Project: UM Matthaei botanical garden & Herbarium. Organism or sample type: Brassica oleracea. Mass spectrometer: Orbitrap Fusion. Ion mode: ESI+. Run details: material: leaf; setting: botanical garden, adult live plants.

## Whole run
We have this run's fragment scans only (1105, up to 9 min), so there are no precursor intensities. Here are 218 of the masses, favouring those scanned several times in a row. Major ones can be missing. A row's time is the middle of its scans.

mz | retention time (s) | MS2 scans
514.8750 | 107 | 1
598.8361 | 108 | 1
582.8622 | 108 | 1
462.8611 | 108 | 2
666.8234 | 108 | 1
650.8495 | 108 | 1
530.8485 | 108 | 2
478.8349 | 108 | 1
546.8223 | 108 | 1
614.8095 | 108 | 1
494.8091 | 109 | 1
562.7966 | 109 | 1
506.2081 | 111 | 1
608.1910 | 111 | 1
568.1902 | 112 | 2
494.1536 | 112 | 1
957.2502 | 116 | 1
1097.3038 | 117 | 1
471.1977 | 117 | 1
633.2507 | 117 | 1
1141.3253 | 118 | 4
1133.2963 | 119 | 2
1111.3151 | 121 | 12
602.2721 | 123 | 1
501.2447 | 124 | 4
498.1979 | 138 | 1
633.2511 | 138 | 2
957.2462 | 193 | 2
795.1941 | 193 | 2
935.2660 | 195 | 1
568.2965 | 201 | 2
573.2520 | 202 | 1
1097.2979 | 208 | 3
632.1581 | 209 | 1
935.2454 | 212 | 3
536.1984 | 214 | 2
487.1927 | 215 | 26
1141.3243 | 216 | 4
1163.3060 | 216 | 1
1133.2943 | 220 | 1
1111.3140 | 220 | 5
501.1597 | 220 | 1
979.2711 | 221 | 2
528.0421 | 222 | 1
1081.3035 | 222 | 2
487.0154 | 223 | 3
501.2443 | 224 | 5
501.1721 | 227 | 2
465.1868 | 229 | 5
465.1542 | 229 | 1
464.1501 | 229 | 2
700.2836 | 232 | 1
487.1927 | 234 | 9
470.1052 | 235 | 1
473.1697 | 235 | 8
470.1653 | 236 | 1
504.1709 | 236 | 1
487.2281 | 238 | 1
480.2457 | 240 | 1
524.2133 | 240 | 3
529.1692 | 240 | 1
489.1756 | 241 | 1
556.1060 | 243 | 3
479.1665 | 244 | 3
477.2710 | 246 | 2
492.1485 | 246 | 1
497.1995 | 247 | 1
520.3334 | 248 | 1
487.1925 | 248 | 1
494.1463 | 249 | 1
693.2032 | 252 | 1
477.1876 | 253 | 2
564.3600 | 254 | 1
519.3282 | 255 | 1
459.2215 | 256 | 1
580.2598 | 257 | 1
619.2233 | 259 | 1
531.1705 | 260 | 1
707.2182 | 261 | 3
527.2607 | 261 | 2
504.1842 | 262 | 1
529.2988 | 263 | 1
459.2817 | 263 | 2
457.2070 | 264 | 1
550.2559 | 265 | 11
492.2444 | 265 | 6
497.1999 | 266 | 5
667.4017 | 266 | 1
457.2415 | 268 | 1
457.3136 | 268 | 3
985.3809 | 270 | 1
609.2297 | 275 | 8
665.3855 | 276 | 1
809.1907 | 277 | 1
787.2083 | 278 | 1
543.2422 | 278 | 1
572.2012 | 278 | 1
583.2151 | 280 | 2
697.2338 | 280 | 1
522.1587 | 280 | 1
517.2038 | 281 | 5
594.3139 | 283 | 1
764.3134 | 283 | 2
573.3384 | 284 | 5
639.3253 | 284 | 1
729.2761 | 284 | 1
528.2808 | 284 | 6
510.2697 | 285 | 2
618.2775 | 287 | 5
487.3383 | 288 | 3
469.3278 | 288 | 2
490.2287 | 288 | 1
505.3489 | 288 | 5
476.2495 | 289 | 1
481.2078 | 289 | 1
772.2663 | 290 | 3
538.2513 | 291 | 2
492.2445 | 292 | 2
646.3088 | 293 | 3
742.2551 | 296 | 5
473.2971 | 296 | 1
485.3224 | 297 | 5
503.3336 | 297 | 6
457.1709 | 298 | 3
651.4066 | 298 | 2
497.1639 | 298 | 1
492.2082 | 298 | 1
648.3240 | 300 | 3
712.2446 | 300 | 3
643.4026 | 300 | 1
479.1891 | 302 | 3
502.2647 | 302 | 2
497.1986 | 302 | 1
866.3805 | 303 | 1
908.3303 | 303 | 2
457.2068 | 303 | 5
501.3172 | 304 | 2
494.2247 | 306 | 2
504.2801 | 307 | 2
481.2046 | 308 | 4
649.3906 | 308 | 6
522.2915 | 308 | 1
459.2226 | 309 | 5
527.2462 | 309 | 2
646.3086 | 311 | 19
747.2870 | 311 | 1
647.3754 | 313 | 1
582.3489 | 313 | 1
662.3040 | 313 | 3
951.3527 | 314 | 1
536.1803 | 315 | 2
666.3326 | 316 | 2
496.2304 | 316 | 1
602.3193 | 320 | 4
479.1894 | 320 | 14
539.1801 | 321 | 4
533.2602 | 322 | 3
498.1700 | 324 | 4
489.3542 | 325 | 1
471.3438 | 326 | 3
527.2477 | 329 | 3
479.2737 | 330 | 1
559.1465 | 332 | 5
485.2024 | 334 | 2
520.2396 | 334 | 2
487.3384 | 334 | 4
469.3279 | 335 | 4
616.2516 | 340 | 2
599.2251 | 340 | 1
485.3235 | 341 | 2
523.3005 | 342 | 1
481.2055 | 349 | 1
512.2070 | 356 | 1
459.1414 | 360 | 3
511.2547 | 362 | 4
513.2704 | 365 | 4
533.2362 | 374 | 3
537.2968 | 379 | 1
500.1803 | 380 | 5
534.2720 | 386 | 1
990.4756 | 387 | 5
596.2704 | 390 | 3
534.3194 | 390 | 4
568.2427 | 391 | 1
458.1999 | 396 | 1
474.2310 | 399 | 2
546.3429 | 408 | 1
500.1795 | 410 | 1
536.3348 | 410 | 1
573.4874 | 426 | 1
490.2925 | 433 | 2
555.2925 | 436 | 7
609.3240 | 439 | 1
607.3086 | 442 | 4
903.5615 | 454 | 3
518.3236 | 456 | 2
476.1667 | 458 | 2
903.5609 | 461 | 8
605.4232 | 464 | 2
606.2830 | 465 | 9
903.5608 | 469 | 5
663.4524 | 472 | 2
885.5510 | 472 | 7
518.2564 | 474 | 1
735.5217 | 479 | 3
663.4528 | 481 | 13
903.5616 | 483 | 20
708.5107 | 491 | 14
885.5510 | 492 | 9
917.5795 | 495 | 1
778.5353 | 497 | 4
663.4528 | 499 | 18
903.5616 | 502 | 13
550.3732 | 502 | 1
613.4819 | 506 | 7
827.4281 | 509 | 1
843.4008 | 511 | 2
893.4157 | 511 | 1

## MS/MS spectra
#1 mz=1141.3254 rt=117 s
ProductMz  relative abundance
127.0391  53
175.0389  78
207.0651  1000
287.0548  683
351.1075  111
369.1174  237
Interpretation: [M+H]+ of C50H60O30; a weak lead is COc1cc(C=CC(=O)OC2C(OC3C(Oc4c(-c5ccc(O)cc5)oc5cc(OC6OC(CO)C(OC7OC(CO)C(O)C(O)C7O)C(O)C6O)cc(O)c5c4=O)OC(CO)C(O)C3O)OC(CO)C(O)C2O)cc(OC)c1O or something close to it. Likely class: Flavonoids.
Peak assignments:
127.0391: C6H7O3+
175.0389: C10H7O3+
207.0651: C11H11O4+
287.0548: C15H11O6+
351.1075: C17H19O8+
369.1174: C17H21O9+

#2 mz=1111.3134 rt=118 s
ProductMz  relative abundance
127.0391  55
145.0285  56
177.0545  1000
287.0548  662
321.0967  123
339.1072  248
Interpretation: COc1cc(C=CC(=O)OC2C(OC3C(Oc4c(-c5ccc(O)cc5)oc5cc(OC6OC(CO)C(OC7OC(CO)C(O)C(O)C7O)C(O)C6O)cc(O)c5c4=O)OC(CO)C(O)C3O)OC(CO)C(O)C2O)ccc1O or a close isomer (C49H58O29, [M+H]+). Likely class: Flavonoids.
Peak assignments:
127.0391: C6H7O3+
145.0285: C9H5O2+
177.0545: C10H9O3+
287.0548: C15H11O6+
321.0967: C16H17O7+
339.1072: C16H19O8+

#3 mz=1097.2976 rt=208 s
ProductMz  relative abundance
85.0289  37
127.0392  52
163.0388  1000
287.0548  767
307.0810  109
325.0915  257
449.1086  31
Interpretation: [M+H]+ of C48H56O29; a weak lead is O=C(C=Cc1ccc(O)c(O)c1)OC1C(OC2C(Oc3c(-c4ccc(O)cc4)oc4cc(OC5OC(CO)C(OC6OC(CO)C(O)C(O)C6O)C(O)C5O)cc(O)c4c3=O)OC(CO)C(O)C2O)OC(CO)C(O)C1O or something close to it. Likely class: Flavonoids.
Peak assignments:
127.0392: C6H7O3+
163.0388: C9H7O3+
287.0548: C15H11O6+
307.0810: C15H15O7+
325.0915: C15H17O8+

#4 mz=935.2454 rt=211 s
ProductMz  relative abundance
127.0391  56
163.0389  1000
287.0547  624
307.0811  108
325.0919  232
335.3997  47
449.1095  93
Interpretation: [M+H]+ of C42H46O24; a weak lead is O=C(C=Cc1ccc(O)c(O)c1)OC1C(OC2C(Oc3c(-c4ccc(O)cc4)oc4cc(OC5OC(CO)C(O)C(O)C5O)cc(O)c4c3=O)OC(CO)C(O)C2O)OC(CO)C(O)C1O or something close to it. Likely class: Flavonoids.
Peak assignments:
127.0391: C6H7O3+
163.0389: C9H7O3+
287.0547: C15H11O6+
307.0811: C15H15O7+
325.0919: C15H17O8+
449.1095: C21H21O11+
Candidates for C42H46O24 [M+H]+, with the chance of each:
O=C(C=Cc1ccc(O)c(O)c1)OC1C(OC2C(Oc3c(-c4ccc(O)cc4)oc4cc(OC5OC(CO)C(O)C(O)C5O)cc(O)c4c3=O)OC(CO)C(O)C2O)OC(CO)C(O)C1O 36%
O=C(C=Cc1ccc(O)c(O)c1)OC1C(O)C(CO)OC(OC2C(Oc3c(-c4ccc(O)cc4)oc4cc(OC5OC(CO)C(O)C(O)C5O)cc(O)c4c3=O)OC(CO)C(O)C2O)C1O 6%
O=C(C=Cc1ccc(O)c(O)c1)OCC1OC(OC2C(Oc3c(-c4ccc(O)cc4)oc4cc(OC5OC(CO)C(O)C(O)C5O)cc(O)c4c3=O)OC(CO)C(O)C2O)C(O)C(O)C1O 6%
O=C(C=Cc1ccc(O)c(O)c1)OCC1OC(Oc2c(-c3ccc(O)cc3)oc3cc(OC4OC(CO)C(O)C(O)C4O)cc(O)c3c2=O)C(OC2OC(CO)C(O)C(O)C2O)C(O)C1O 6%
other 46%

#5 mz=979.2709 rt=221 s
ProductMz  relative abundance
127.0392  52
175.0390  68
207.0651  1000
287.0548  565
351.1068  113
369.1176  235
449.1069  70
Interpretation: [M+H]+ of C44H50O25; a weak lead is COc1cc(C=CC(=O)OC2C(OC3C(Oc4c(-c5ccc(O)cc5)oc5cc(OC6OC(CO)C(O)C(O)C6O)cc(O)c5c4=O)OC(CO)C(O)C3O)OC(CO)C(O)C2O)cc(OC)c1O or something close to it. Likely class: Flavonoids.
Peak assignments:
127.0392: C6H7O3+
175.0390: C10H7O3+
207.0651: C11H11O4+
287.0548: C15H11O6+
351.1068: C17H19O8+
369.1176: C17H21O9+
449.1069: C21H21O11+
Candidates for C44H50O25 [M+H]+, with the chance of each:
COc1cc(C=CC(=O)OC2C(OC3C(Oc4c(-c5ccc(O)cc5)oc5cc(OC6OC(CO)C(O)C(O)C6O)cc(O)c5c4=O)OC(CO)C(O)C3O)OC(CO)C(O)C2O)cc(OC)c1O 11%
COc1cc(C=CC(=O)OC2C(Oc3c(-c4ccc(O)cc4)oc4cc(OC5OC(CO)C(O)C(O)C5OC5OC(CO)C(O)C(O)C5O)cc(O)c4c3=O)OC(CO)C(O)C2O)cc(OC)c1O 10%
COc1cc(C=CC(=O)OCC2OC(OC3C(Oc4c(-c5ccc(O)cc5)oc5cc(OC6OC(CO)C(O)C(O)C6O)cc(O)c5c4=O)OC(CO)C(O)C3O)C(O)C(O)C2O)cc(OC)c1O 4%
other 75%

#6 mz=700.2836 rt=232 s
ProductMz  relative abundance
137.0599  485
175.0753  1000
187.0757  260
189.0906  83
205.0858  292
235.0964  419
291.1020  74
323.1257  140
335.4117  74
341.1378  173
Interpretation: Neutral formula C32H42O16 ([M+NH4]+); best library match Pinoresinol diglucoside, SMILES COc1cc(C2OCC3C(c4ccc(OC5OC(CO)C(O)C(O)C5O)c(OC)c4)OCC23)ccc1OC1OC(CO)C(O)C(O)C1O. No standard was run, so an isomer is possible. Compound class: Lignans, neolignans and related compounds > Lignan glycosides.
Peak assignments:
137.0599: C8H9O2+
175.0753: C11H11O2+
187.0757: C12H11O2+
189.0906: C12H13O2+
205.0858: C12H13O3+
235.0964: C13H15O4+
291.1020: C19H15O3+
341.1378: C20H21O5+

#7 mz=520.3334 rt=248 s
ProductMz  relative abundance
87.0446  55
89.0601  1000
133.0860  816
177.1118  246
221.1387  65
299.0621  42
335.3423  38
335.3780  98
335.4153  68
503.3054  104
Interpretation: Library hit: undecaethylene glycol; C22H46O12; [M+NH4]+; O(CCOCCOCCO)CCOCCOCCOCCOCCOCCOCCOCCO. Compound class: Organic oxygen compounds / Organooxygen compounds.
Peak assignments:
87.0446: C4H7O2+
89.0601: C4H9O2+
133.0860: C6H13O3+
177.1118: C8H17O4+
221.1387: C10H21O5+
503.3054: C22H47O12+

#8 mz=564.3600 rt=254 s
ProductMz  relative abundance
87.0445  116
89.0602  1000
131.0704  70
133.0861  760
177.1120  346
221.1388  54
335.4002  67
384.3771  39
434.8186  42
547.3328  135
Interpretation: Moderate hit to dodecaethylene glycol, C(COCCOCCOCCOCCOCCO)OCCOCCOCCOCCOCCOCCO; C24H50O13 as [M+NH4]+. The formula is firmer than the structure. Class: Organic oxygen compounds / Organooxygen compounds.
Peak assignments:
87.0445: C4H7O2+
89.0602: C4H9O2+
131.0704: C6H11O3+
133.0861: C6H13O3+
177.1120: C8H17O4+
221.1388: C10H21O5+
547.3328: C24H51O13+

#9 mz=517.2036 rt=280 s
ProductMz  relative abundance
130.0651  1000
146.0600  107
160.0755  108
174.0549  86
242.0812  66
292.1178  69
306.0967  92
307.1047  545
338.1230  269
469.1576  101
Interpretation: [M+NH4]+ of C22H29NO12; a weak lead is O=C(O)Cc1cn(C2OC(CO)C(O)C(O)C2OC2OC(CO)C(O)C(O)C2O)c2ccccc12 or something close to it.
Peak assignments:
130.0651: C9H8N+
146.0600: C9H8NO+
160.0755: C10H10NO+
174.0549: C10H8NO2+
242.0812: C14H12NO3+
292.1178: C15H18NO5+
306.0967: C15H16NO6+
307.1047: C15H17NO6+•
338.1230: C16H20NO7+
469.1576: C21H27NO11+•

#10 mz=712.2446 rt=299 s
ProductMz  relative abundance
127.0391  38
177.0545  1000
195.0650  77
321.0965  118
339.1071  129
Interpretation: [M+NH4]+ of C32H38O17; a weak lead is COc1cc(C=CC(=O)OCC2OC(CO)(OC3OC(CO)C(O)C(O)C3OC(=O)C=Cc3ccc(O)c(OC)c3)C(O)C2O)ccc1O or something close to it. Likely class: Cinnamic acids and derivatives.
Peak assignments:
177.0545: C10H9O3+
195.0650: C10H11O4+
321.0965: C16H17O7+
339.1071: C16H19O8+

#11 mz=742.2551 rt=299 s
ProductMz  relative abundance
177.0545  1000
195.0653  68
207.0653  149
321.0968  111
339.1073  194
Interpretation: [M+NH4]+ of C33H40O18; a weak lead is COc1cc(C=CC(=O)OC2C(O)C(CO)OC(OC3(CO)OC(COC(=O)C=Cc4cc(OC)c(O)c(OC)c4)C(O)C3O)C2O)ccc1O or something close to it. Likely class: Cinnamic acids and derivatives.
Peak assignments:
177.0545: C10H9O3+
195.0653: C10H11O4+
207.0653: C11H11O4+
321.0968: C16H17O7+
339.1073: C16H19O8+

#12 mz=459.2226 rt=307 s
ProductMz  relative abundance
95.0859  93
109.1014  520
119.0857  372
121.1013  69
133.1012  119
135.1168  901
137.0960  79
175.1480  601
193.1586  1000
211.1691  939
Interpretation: [M+H]+ of C22H34O10; a weak lead is CC1=CC(=O)CC(C)(C)C1CCC(C)OC1OC(COC(=O)CC(=O)O)C(O)C(O)C1O or something close to it. Likely class: Fatty Acyls.
Peak assignments:
95.0859: C7H11+
109.1014: C8H13+
119.0857: C9H11+
121.1013: C9H13+
133.1012: C10H13+
135.1168: C10H15+
137.0960: C9H13O+
175.1480: C13H19+
193.1586: C13H21O+
211.1691: C13H23O2+

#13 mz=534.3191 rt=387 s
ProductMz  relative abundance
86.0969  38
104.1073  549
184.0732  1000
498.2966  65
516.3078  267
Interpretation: Probably PC 18:2, C26H48NO8P, as [M+H]+.
Peak assignments:
104.1073: C5H14NO+
184.0732: C5H15NO4P+
498.2966: C26H45NO6P+
516.3078: C26H47NO7P+

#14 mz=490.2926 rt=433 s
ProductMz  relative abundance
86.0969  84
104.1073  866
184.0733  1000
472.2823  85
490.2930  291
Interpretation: lysophosphatidylcholine; LPC 16:3; C24H44NO7P; [M+H]+.
Peak assignments:
86.0969: C5H12N+
104.1073: C5H14NO+
184.0733: C5H15NO4P+
472.2823: C24H43NO6P+
490.2930: precursor

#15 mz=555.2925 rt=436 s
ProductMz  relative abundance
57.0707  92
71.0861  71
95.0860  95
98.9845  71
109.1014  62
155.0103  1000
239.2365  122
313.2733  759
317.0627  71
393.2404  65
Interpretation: Probably LPI 16:0, C25H49O12P, as [M+H-H2O]+.
Peak assignments:
57.0707: C4H9+
71.0861: C5H11+
95.0860: C7H11+
98.9845: H4O4P+
109.1014: C8H13+
155.0103: C3H8O5P+
239.2365: C16H31O+
313.2733: C19H37O3+
317.0627: C9H18O10P+
393.2404: C19H38O6P+

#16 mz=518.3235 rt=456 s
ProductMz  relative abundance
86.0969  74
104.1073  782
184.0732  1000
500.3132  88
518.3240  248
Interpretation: [M+H]+ of LPC 18:3, C26H48NO7P (rule-based lipid annotation).
Peak assignments:
86.0969: C5H12N+
104.1073: C5H14NO+
184.0732: C5H15NO4P+
500.3132: C26H47NO6P+
518.3240: precursor

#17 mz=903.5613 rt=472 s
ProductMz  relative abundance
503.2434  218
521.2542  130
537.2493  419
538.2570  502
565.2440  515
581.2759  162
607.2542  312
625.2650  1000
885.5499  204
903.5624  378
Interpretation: [M+H]+ of C55H74N4O7; a weak lead is C=Cc1c(C)c2cc3nc(c4c5nc(cc6[nH]c(cc1[nH]2)c(C)c6CC)C(C)=C5C(=O)OC4(O)C(=O)OC)C(CCC(=O)OCC=C(C)CCCC(C)CCCC(C)CCCC(C)C)C3C or something close to it. Likely class: Tetrapyrroles and derivatives.
Peak assignments:
537.2493: C32H33N4O4+
565.2440: C33H33N4O5+
581.2759: C34H37N4O5+
607.2542: C35H35N4O6+
625.2650: C35H37N4O7+
885.5499: C55H73N4O6+
903.5624: precursor

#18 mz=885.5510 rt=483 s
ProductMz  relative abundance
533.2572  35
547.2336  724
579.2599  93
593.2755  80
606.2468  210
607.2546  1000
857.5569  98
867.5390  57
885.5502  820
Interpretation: [M+H]+ of C55H72N4O6; a weak lead is Pheophytin-b, C=Cc1c(C)c2cc3nc(c4c5[nH]c(cc6nc(cc1[nH]2)C(C=O)=C6CC)c(C)c5C(=O)C4C(=O)OC)C(CCC(=O)OCC=C(C)CCCC(C)CCCC(C)CCCC(C)C)C3C or something close to it. Likely class: Tetrapyrroles and derivatives.
Peak assignments:
547.2336: C33H31N4O4+
579.2599: C34H35N4O5+
593.2755: C35H37N4O5+
606.2468: C35H34N4O6+•
607.2546: C35H35N4O6+
857.5569: C54H73N4O5+
867.5390: C55H71N4O5+
885.5502: precursor

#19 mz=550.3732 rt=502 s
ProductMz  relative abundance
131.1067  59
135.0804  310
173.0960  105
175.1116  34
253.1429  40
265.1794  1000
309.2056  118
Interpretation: [M+NH4]+ of C31H48O7; best candidate, uncertain: CCCCOCCOCC(O)COc1ccc(C(C)(C)c2ccc(OCC(O)COCCCC)cc2)cc1. Likely class: Benzene and substituted derivatives.
Peak assignments:
131.1067: C7H15O2+
135.0804: C9H11O+
173.0960: C12H13O+
253.1429: C14H21O4+
265.1794: C16H25O3+
309.2056: C18H29O4+
Candidates for C31H48O7 [M+NH4]+, with the chance of each:
CCCCOCCOCC(O)COc1ccc(C(C)(C)c2ccc(OCC(O)COCCCC)cc2)cc1 65%
CC(C)COCCOCC(O)COc1ccc(C(C)(C)c2ccc(OCC(O)COCC(C)C)cc2)cc1 (in silico) 3%
other 32%

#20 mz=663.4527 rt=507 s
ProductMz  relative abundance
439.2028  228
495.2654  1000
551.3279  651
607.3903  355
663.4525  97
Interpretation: Neutral formula C42H63O4P ([M+H]+); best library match Tris(2,4-di-tert-butylphenyl)phosphate, SMILES CC(C)(C)c1ccc(OP(=O)(Oc2ccc(C(C)(C)C)cc2C(C)(C)C)Oc2ccc(C(C)(C)C)cc2C(C)(C)C)c(C(C)(C)C)c1. (Organic acids and derivatives / Organic phosphoric acids and derivatives).
Peak assignments:
439.2028: C26H32O4P+
495.2654: C30H40O4P+
551.3279: C34H48O4P+
607.3903: C38H56O4P+
663.4525: precursor

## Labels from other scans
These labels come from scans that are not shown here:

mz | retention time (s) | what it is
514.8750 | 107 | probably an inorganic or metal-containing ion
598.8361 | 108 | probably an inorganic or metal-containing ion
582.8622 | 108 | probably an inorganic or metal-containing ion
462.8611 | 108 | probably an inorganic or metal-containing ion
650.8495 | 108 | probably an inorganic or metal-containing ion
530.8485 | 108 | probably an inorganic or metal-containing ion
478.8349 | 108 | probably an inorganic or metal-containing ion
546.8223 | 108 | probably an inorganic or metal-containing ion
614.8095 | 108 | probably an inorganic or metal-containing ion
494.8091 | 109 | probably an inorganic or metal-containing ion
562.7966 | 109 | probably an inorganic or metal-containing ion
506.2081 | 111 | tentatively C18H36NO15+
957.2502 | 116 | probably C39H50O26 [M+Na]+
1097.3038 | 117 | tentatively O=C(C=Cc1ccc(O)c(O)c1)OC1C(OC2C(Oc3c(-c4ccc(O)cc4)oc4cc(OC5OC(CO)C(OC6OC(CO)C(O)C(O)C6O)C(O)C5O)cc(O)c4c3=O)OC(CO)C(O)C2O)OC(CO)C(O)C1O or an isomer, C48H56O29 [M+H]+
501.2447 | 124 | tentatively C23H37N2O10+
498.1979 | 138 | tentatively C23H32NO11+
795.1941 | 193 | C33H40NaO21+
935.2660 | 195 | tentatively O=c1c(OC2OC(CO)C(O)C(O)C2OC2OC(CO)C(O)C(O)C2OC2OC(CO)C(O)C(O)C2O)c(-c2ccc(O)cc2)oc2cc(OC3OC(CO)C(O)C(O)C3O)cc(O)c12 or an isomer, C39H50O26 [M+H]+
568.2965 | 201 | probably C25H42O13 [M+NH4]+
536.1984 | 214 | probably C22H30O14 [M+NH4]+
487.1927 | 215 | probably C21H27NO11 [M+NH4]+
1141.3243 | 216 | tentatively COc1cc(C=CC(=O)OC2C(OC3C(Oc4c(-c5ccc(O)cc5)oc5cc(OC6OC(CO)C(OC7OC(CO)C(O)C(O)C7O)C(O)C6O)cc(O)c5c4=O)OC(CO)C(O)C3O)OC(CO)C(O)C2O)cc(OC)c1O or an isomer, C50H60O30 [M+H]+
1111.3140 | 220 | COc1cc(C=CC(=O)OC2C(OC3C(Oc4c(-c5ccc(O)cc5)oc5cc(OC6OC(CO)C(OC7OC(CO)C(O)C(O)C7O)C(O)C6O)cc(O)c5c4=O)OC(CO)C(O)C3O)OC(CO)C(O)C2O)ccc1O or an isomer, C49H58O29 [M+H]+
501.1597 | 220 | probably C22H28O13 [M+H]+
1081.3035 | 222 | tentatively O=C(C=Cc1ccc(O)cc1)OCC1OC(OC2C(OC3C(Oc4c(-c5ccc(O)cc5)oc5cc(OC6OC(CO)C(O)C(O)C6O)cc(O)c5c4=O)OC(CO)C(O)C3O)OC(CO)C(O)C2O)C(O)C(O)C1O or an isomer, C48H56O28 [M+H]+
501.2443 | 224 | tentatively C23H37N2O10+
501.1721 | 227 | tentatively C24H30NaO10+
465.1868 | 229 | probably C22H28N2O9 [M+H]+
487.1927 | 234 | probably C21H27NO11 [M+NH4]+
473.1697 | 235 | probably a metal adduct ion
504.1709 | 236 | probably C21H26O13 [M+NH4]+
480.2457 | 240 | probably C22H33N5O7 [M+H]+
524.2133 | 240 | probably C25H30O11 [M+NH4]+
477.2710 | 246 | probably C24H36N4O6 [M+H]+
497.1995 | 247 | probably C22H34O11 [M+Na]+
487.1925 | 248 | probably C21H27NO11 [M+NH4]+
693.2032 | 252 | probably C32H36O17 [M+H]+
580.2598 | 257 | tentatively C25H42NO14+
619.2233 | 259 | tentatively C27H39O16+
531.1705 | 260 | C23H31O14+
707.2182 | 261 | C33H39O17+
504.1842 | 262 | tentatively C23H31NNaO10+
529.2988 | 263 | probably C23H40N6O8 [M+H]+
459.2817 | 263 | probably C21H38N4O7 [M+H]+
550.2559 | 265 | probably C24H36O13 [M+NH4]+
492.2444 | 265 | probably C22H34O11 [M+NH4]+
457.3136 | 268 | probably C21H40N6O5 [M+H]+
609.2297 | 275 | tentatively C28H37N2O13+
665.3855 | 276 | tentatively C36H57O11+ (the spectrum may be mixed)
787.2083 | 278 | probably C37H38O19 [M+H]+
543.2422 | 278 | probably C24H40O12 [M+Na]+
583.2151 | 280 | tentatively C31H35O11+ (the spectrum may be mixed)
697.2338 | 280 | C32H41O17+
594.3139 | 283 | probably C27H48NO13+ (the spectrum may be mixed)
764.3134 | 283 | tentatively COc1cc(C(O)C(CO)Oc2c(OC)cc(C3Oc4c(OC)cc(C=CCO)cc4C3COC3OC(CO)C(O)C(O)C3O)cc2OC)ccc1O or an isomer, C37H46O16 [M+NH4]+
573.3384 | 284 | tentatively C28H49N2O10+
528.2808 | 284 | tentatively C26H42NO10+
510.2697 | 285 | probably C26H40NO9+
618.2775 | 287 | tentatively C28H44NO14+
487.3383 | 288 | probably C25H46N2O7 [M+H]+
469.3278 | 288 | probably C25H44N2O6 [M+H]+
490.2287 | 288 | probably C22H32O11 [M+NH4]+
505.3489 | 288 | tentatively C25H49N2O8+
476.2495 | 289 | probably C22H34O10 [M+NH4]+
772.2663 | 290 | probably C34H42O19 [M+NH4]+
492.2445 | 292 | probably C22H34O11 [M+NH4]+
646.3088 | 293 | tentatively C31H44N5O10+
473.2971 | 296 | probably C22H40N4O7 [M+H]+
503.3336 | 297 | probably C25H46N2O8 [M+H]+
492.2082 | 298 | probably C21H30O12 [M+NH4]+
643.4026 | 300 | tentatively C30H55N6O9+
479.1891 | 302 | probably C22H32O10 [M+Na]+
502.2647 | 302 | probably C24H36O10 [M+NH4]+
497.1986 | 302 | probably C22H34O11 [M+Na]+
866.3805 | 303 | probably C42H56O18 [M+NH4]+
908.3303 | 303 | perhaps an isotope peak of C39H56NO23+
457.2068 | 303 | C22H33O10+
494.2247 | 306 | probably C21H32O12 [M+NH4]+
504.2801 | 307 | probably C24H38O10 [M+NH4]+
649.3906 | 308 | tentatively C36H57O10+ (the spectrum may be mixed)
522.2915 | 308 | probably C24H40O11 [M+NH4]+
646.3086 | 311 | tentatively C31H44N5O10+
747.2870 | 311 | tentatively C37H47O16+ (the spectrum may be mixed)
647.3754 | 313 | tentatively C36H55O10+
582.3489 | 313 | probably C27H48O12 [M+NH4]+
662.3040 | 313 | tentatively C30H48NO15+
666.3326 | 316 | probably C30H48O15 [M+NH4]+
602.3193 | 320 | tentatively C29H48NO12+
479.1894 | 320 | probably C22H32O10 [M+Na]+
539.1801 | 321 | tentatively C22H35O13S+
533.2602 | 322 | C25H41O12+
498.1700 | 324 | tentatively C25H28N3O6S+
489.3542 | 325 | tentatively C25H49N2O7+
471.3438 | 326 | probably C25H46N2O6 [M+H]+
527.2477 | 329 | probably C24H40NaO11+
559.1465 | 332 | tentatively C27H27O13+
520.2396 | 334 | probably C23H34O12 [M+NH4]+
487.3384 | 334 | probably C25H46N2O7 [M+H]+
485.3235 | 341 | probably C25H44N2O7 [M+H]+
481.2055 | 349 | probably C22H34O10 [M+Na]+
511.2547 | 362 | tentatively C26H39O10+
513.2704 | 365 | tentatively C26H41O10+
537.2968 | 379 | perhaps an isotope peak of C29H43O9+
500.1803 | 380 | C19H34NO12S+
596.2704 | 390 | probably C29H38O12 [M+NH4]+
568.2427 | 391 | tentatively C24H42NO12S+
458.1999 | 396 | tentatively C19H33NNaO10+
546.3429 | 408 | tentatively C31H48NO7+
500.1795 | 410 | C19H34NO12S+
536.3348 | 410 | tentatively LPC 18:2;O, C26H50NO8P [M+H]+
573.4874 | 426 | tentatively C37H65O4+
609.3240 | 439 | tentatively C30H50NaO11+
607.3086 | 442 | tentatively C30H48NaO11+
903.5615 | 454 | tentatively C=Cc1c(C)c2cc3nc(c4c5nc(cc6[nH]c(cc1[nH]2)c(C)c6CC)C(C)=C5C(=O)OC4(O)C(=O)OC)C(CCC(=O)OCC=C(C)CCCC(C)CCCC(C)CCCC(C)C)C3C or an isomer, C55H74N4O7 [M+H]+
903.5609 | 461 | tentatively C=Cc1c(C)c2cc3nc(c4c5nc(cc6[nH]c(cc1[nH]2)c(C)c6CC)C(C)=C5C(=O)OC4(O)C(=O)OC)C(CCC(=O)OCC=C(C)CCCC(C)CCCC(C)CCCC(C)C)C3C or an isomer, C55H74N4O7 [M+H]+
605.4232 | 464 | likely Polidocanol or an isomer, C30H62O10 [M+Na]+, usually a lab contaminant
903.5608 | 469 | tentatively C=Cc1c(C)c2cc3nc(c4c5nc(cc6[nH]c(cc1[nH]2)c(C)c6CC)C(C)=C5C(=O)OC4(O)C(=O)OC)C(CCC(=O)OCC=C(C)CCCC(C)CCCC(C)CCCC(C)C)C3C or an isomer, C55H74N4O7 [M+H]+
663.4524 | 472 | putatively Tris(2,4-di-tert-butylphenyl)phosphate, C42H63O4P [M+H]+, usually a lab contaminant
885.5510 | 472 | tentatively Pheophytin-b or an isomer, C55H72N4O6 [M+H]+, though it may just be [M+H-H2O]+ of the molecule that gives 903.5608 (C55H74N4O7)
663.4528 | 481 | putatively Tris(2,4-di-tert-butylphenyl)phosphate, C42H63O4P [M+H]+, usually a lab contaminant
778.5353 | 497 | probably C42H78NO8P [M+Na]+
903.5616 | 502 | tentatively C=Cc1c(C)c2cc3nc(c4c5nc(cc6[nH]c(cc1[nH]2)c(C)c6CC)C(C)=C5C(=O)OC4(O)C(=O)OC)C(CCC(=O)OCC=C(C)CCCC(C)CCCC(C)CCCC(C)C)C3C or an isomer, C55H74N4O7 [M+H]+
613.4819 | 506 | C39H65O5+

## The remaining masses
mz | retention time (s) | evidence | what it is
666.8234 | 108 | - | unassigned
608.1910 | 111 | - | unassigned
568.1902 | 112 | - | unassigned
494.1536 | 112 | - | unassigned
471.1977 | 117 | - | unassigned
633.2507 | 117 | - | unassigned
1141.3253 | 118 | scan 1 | tentatively COc1cc(C=CC(=O)OC2C(OC3C(Oc4c(-c5ccc(O)cc5)oc5cc(OC6OC(CO)C(OC7OC(CO)C(O)C(O)C7O)C(O)C6O)cc(O)c5c4=O)OC(CO)C(O)C3O)OC(CO)C(O)C2O)cc(OC)c1O or an isomer, C50H60O30 [M+H]+
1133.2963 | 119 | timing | probably [M+Na]+ of the molecule that gives 1111.3151 (C49H58O29)
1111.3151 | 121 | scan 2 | COc1cc(C=CC(=O)OC2C(OC3C(Oc4c(-c5ccc(O)cc5)oc5cc(OC6OC(CO)C(OC7OC(CO)C(O)C(O)C7O)C(O)C6O)cc(O)c5c4=O)OC(CO)C(O)C3O)OC(CO)C(O)C2O)ccc1O or an isomer, C49H58O29 [M+H]+
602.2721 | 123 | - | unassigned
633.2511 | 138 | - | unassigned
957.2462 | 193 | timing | probably [M+Na]+ of the molecule that gives 935.2660 (C39H50O26)
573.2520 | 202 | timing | probably [M+Na]+ of the molecule that gives 568.2965 (C25H42O13)
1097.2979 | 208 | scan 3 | tentatively O=C(C=Cc1ccc(O)c(O)c1)OC1C(OC2C(Oc3c(-c4ccc(O)cc4)oc4cc(OC5OC(CO)C(OC6OC(CO)C(O)C(O)C6O)C(O)C5O)cc(O)c4c3=O)OC(CO)C(O)C2O)OC(CO)C(O)C1O or an isomer, C48H56O29 [M+H]+
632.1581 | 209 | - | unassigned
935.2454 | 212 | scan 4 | tentatively O=C(C=Cc1ccc(O)c(O)c1)OC1C(OC2C(Oc3c(-c4ccc(O)cc4)oc4cc(OC5OC(CO)C(O)C(O)C5O)cc(O)c4c3=O)OC(CO)C(O)C2O)OC(CO)C(O)C1O or an isomer, C42H46O24 [M+H]+
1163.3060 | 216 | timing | probably [M+Na]+ of the molecule that gives 1141.3243 (C50H60O30)
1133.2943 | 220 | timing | probably [M+Na]+ of the molecule that gives 1111.3140 (C49H58O29)
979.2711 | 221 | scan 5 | tentatively COc1cc(C=CC(=O)OC2C(OC3C(Oc4c(-c5ccc(O)cc5)oc5cc(OC6OC(CO)C(O)C(O)C6O)cc(O)c5c4=O)OC(CO)C(O)C3O)OC(CO)C(O)C2O)cc(OC)c1O or an isomer, C44H50O25 [M+H]+
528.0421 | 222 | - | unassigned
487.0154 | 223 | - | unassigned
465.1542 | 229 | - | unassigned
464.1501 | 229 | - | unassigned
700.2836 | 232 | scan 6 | putatively Pinoresinol diglucoside or an isomer, C32H42O16 [M+NH4]+
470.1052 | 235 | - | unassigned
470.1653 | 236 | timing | probably [M+H]+ of the molecule that gives 487.1927 (C21H27NO11)
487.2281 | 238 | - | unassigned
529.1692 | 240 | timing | probably [M+Na]+ of the molecule that gives 524.2133 (C25H30O11)
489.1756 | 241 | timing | probably [M+H-H2O]+ of the molecule that gives 524.2133 (C25H30O11)
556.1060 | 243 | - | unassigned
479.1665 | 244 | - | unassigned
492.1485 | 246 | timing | probably [M+Na]+ of the molecule that gives 487.1925 (C21H27NO11)
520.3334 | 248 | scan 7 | putatively undecaethylene glycol, C22H46O12 [M+NH4]+, usually a lab contaminant
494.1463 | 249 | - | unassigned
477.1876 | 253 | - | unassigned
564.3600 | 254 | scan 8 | tentatively dodecaethylene glycol or an isomer, C24H50O13 [M+NH4]+, usually a lab contaminant
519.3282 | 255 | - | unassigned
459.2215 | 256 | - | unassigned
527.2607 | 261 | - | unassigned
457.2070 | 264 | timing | probably [M+H-H2O]+ of the molecule that gives 492.2444 (C22H34O11)
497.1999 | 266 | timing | probably [M+Na]+ of the molecule that gives 492.2444 (C22H34O11)
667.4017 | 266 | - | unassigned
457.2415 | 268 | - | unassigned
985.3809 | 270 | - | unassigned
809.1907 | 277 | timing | probably [M+Na]+ of the molecule that gives 787.2083 (C37H38O19)
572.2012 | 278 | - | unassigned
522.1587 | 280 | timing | probably [M+Na]+ of the molecule that gives 517.2038 (C22H29NO12)
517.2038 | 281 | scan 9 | tentatively O=C(O)Cc1cn(C2OC(CO)C(O)C(O)C2OC2OC(CO)C(O)C(O)C2O)c2ccccc12 or an isomer, C22H29NO12 [M+NH4]+
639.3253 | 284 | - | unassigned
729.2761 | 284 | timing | probably [M+H-H2O]+ of the molecule that gives 764.3134 (C37H46O16)
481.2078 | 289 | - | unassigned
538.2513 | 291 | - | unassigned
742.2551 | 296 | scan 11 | tentatively COc1cc(C=CC(=O)OC2C(O)C(CO)OC(OC3(CO)OC(COC(=O)C=Cc4cc(OC)c(O)c(OC)c4)C(O)C3O)C2O)ccc1O or an isomer, C33H40O18 [M+NH4]+
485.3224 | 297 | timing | probably [M+H-H2O]+ of the molecule that gives 503.3336 (C25H46N2O8)
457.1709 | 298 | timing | probably [M+H-H2O]+ of the molecule that gives 492.2082 (C21H30O12)
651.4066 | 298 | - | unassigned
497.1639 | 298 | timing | probably [M+Na]+ of the molecule that gives 492.2082 (C21H30O12)
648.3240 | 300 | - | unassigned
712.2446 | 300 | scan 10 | tentatively COc1cc(C=CC(=O)OCC2OC(CO)(OC3OC(CO)C(O)C(O)C3OC(=O)C=Cc3ccc(O)c(OC)c3)C(O)C2O)ccc1O or an isomer, C32H38O17 [M+NH4]+
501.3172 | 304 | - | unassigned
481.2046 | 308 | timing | probably [M+Na]+ of the molecule that gives 459.2226 (C22H34O10)
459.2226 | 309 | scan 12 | tentatively CC1=CC(=O)CC(C)(C)C1CCC(C)OC1OC(COC(=O)CC(=O)O)C(O)C(O)C1O or an isomer, C22H34O10 [M+H]+
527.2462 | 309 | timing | probably [M+Na]+ of the molecule that gives 522.2915 (C24H40O11)
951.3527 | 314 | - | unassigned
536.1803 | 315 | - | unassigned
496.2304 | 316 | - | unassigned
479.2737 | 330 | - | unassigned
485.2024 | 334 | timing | probably [M+H-H2O]+ of the molecule that gives 520.2396 (C23H34O12)
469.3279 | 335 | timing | probably [M+H-H2O]+ of the molecule that gives 487.3384 (C25H46N2O7)
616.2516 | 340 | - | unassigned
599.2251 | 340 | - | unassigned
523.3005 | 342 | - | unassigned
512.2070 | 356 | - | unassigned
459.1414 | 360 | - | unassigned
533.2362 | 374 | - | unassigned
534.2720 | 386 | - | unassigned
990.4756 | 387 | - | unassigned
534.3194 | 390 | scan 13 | likely PC 18:2, C26H48NO8P [M+H]+
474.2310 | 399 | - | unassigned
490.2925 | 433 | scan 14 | LPC 16:3, C24H44NO7P [M+H]+
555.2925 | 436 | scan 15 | likely LPI 16:0, C25H49O12P [M+H-H2O]+
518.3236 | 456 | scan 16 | LPC 18:3, C26H48NO7P [M+H]+
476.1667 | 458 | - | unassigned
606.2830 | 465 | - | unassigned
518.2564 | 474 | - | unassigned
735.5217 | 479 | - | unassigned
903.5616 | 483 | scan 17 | tentatively C=Cc1c(C)c2cc3nc(c4c5nc(cc6[nH]c(cc1[nH]2)c(C)c6CC)C(C)=C5C(=O)OC4(O)C(=O)OC)C(CCC(=O)OCC=C(C)CCCC(C)CCCC(C)CCCC(C)C)C3C or an isomer, C55H74N4O7 [M+H]+
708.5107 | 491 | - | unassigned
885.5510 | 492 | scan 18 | tentatively Pheophytin-b or an isomer, C55H72N4O6 [M+H]+
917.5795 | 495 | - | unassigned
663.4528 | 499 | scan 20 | putatively Tris(2,4-di-tert-butylphenyl)phosphate, C42H63O4P [M+H]+, usually a lab contaminant
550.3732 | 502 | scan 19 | tentatively CCCCOCCOCC(O)COc1ccc(C(C)(C)c2ccc(OCC(O)COCCCC)cc2)cc1, C31H48O7 [M+NH4]+, usually a lab contaminant
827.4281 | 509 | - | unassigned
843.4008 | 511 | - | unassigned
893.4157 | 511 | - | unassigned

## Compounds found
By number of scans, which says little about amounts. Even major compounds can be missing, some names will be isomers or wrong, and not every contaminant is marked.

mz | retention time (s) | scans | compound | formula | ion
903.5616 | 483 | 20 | tentatively C=Cc1c(C)c2cc3nc(c4c5nc(cc6[nH]c(cc1[nH]2)c(C)c6CC)C(C)=C5C(=O)OC4(O)C(=O)OC)C(CCC(=O)OCC=C(C)CCCC(C)CCCC(C)CCCC(C)C)C3C or an isomer | C55H74N4O7 | [M+H]+
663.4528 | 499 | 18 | putatively Tris(2,4-di-tert-butylphenyl)phosphate, usually a lab contaminant | C42H63O4P | [M+H]+
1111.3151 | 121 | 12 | COc1cc(C=CC(=O)OC2C(OC3C(Oc4c(-c5ccc(O)cc5)oc5cc(OC6OC(CO)C(OC7OC(CO)C(O)C(O)C7O)C(O)C6O)cc(O)c5c4=O)OC(CO)C(O)C3O)OC(CO)C(O)C2O)ccc1O or an isomer | C49H58O29 | [M+H]+
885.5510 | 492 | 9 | tentatively Pheophytin-b or an isomer | C55H72N4O6 | [M+H]+
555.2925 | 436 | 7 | likely LPI 16:0 | C25H49O12P | [M+H-H2O]+
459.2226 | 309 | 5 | tentatively CC1=CC(=O)CC(C)(C)C1CCC(C)OC1OC(COC(=O)CC(=O)O)C(O)C(O)C1O or an isomer | C22H34O10 | [M+H]+
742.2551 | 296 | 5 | tentatively COc1cc(C=CC(=O)OC2C(O)C(CO)OC(OC3(CO)OC(COC(=O)C=Cc4cc(OC)c(O)c(OC)c4)C(O)C3O)C2O)ccc1O or an isomer | C33H40O18 | [M+NH4]+
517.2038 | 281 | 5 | tentatively O=C(O)Cc1cn(C2OC(CO)C(O)C(O)C2OC2OC(CO)C(O)C(O)C2O)c2ccccc12 or an isomer | C22H29NO12 | [M+NH4]+
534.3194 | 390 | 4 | likely PC 18:2 | C26H48NO8P | [M+H]+
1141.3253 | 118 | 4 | tentatively COc1cc(C=CC(=O)OC2C(OC3C(Oc4c(-c5ccc(O)cc5)oc5cc(OC6OC(CO)C(OC7OC(CO)C(O)C(O)C7O)C(O)C6O)cc(O)c5c4=O)OC(CO)C(O)C3O)OC(CO)C(O)C2O)cc(OC)c1O or an isomer | C50H60O30 | [M+H]+
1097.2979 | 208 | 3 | tentatively O=C(C=Cc1ccc(O)c(O)c1)OC1C(OC2C(Oc3c(-c4ccc(O)cc4)oc4cc(OC5OC(CO)C(OC6OC(CO)C(O)C(O)C6O)C(O)C5O)cc(O)c4c3=O)OC(CO)C(O)C2O)OC(CO)C(O)C1O or an isomer | C48H56O29 | [M+H]+
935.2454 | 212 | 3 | tentatively O=C(C=Cc1ccc(O)c(O)c1)OC1C(OC2C(Oc3c(-c4ccc(O)cc4)oc4cc(OC5OC(CO)C(O)C(O)C5O)cc(O)c4c3=O)OC(CO)C(O)C2O)OC(CO)C(O)C1O or an isomer | C42H46O24 | [M+H]+
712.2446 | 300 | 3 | tentatively COc1cc(C=CC(=O)OCC2OC(CO)(OC3OC(CO)C(O)C(O)C3OC(=O)C=Cc3ccc(O)c(OC)c3)C(O)C2O)ccc1O or an isomer | C32H38O17 | [M+NH4]+
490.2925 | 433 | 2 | LPC 16:3 | C24H44NO7P | [M+H]+
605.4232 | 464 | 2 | likely Polidocanol or an isomer, usually a lab contaminant | C30H62O10 | [M+Na]+
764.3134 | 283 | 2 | tentatively COc1cc(C(O)C(CO)Oc2c(OC)cc(C3Oc4c(OC)cc(C=CCO)cc4C3COC3OC(CO)C(O)C(O)C3O)cc2OC)ccc1O or an isomer | C37H46O16 | [M+NH4]+
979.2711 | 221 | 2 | tentatively COc1cc(C=CC(=O)OC2C(OC3C(Oc4c(-c5ccc(O)cc5)oc5cc(OC6OC(CO)C(O)C(O)C6O)cc(O)c5c4=O)OC(CO)C(O)C3O)OC(CO)C(O)C2O)cc(OC)c1O or an isomer | C44H50O25 | [M+H]+
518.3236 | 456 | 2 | LPC 18:3 | C26H48NO7P | [M+H]+
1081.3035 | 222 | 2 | tentatively O=C(C=Cc1ccc(O)cc1)OCC1OC(OC2C(OC3C(Oc4c(-c5ccc(O)cc5)oc5cc(OC6OC(CO)C(O)C(O)C6O)cc(O)c5c4=O)OC(CO)C(O)C3O)OC(CO)C(O)C2O)C(O)C(O)C1O or an isomer | C48H56O28 | [M+H]+
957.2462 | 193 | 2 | tentatively O=c1c(OC2OC(CO)C(O)C(O)C2OC2OC(CO)C(O)C(O)C2OC2OC(CO)C(O)C(O)C2O)c(-c2ccc(O)cc2)oc2cc(OC3OC(CO)C(O)C(O)C3O)cc(O)c12 or an isomer | C39H50O26 | probably [M+Na]+
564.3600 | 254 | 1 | tentatively dodecaethylene glycol or an isomer, usually a lab contaminant | C24H50O13 | [M+NH4]+
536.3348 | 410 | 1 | tentatively LPC 18:2;O | C26H50NO8P | [M+H]+
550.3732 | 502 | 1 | tentatively CCCCOCCOCC(O)COc1ccc(C(C)(C)c2ccc(OCC(O)COCCCC)cc2)cc1, usually a lab contaminant | C31H48O7 | [M+NH4]+
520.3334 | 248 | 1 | putatively undecaethylene glycol, usually a lab contaminant | C22H46O12 | [M+NH4]+
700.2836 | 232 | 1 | putatively Pinoresinol diglucoside or an isomer | C32H42O16 | [M+NH4]+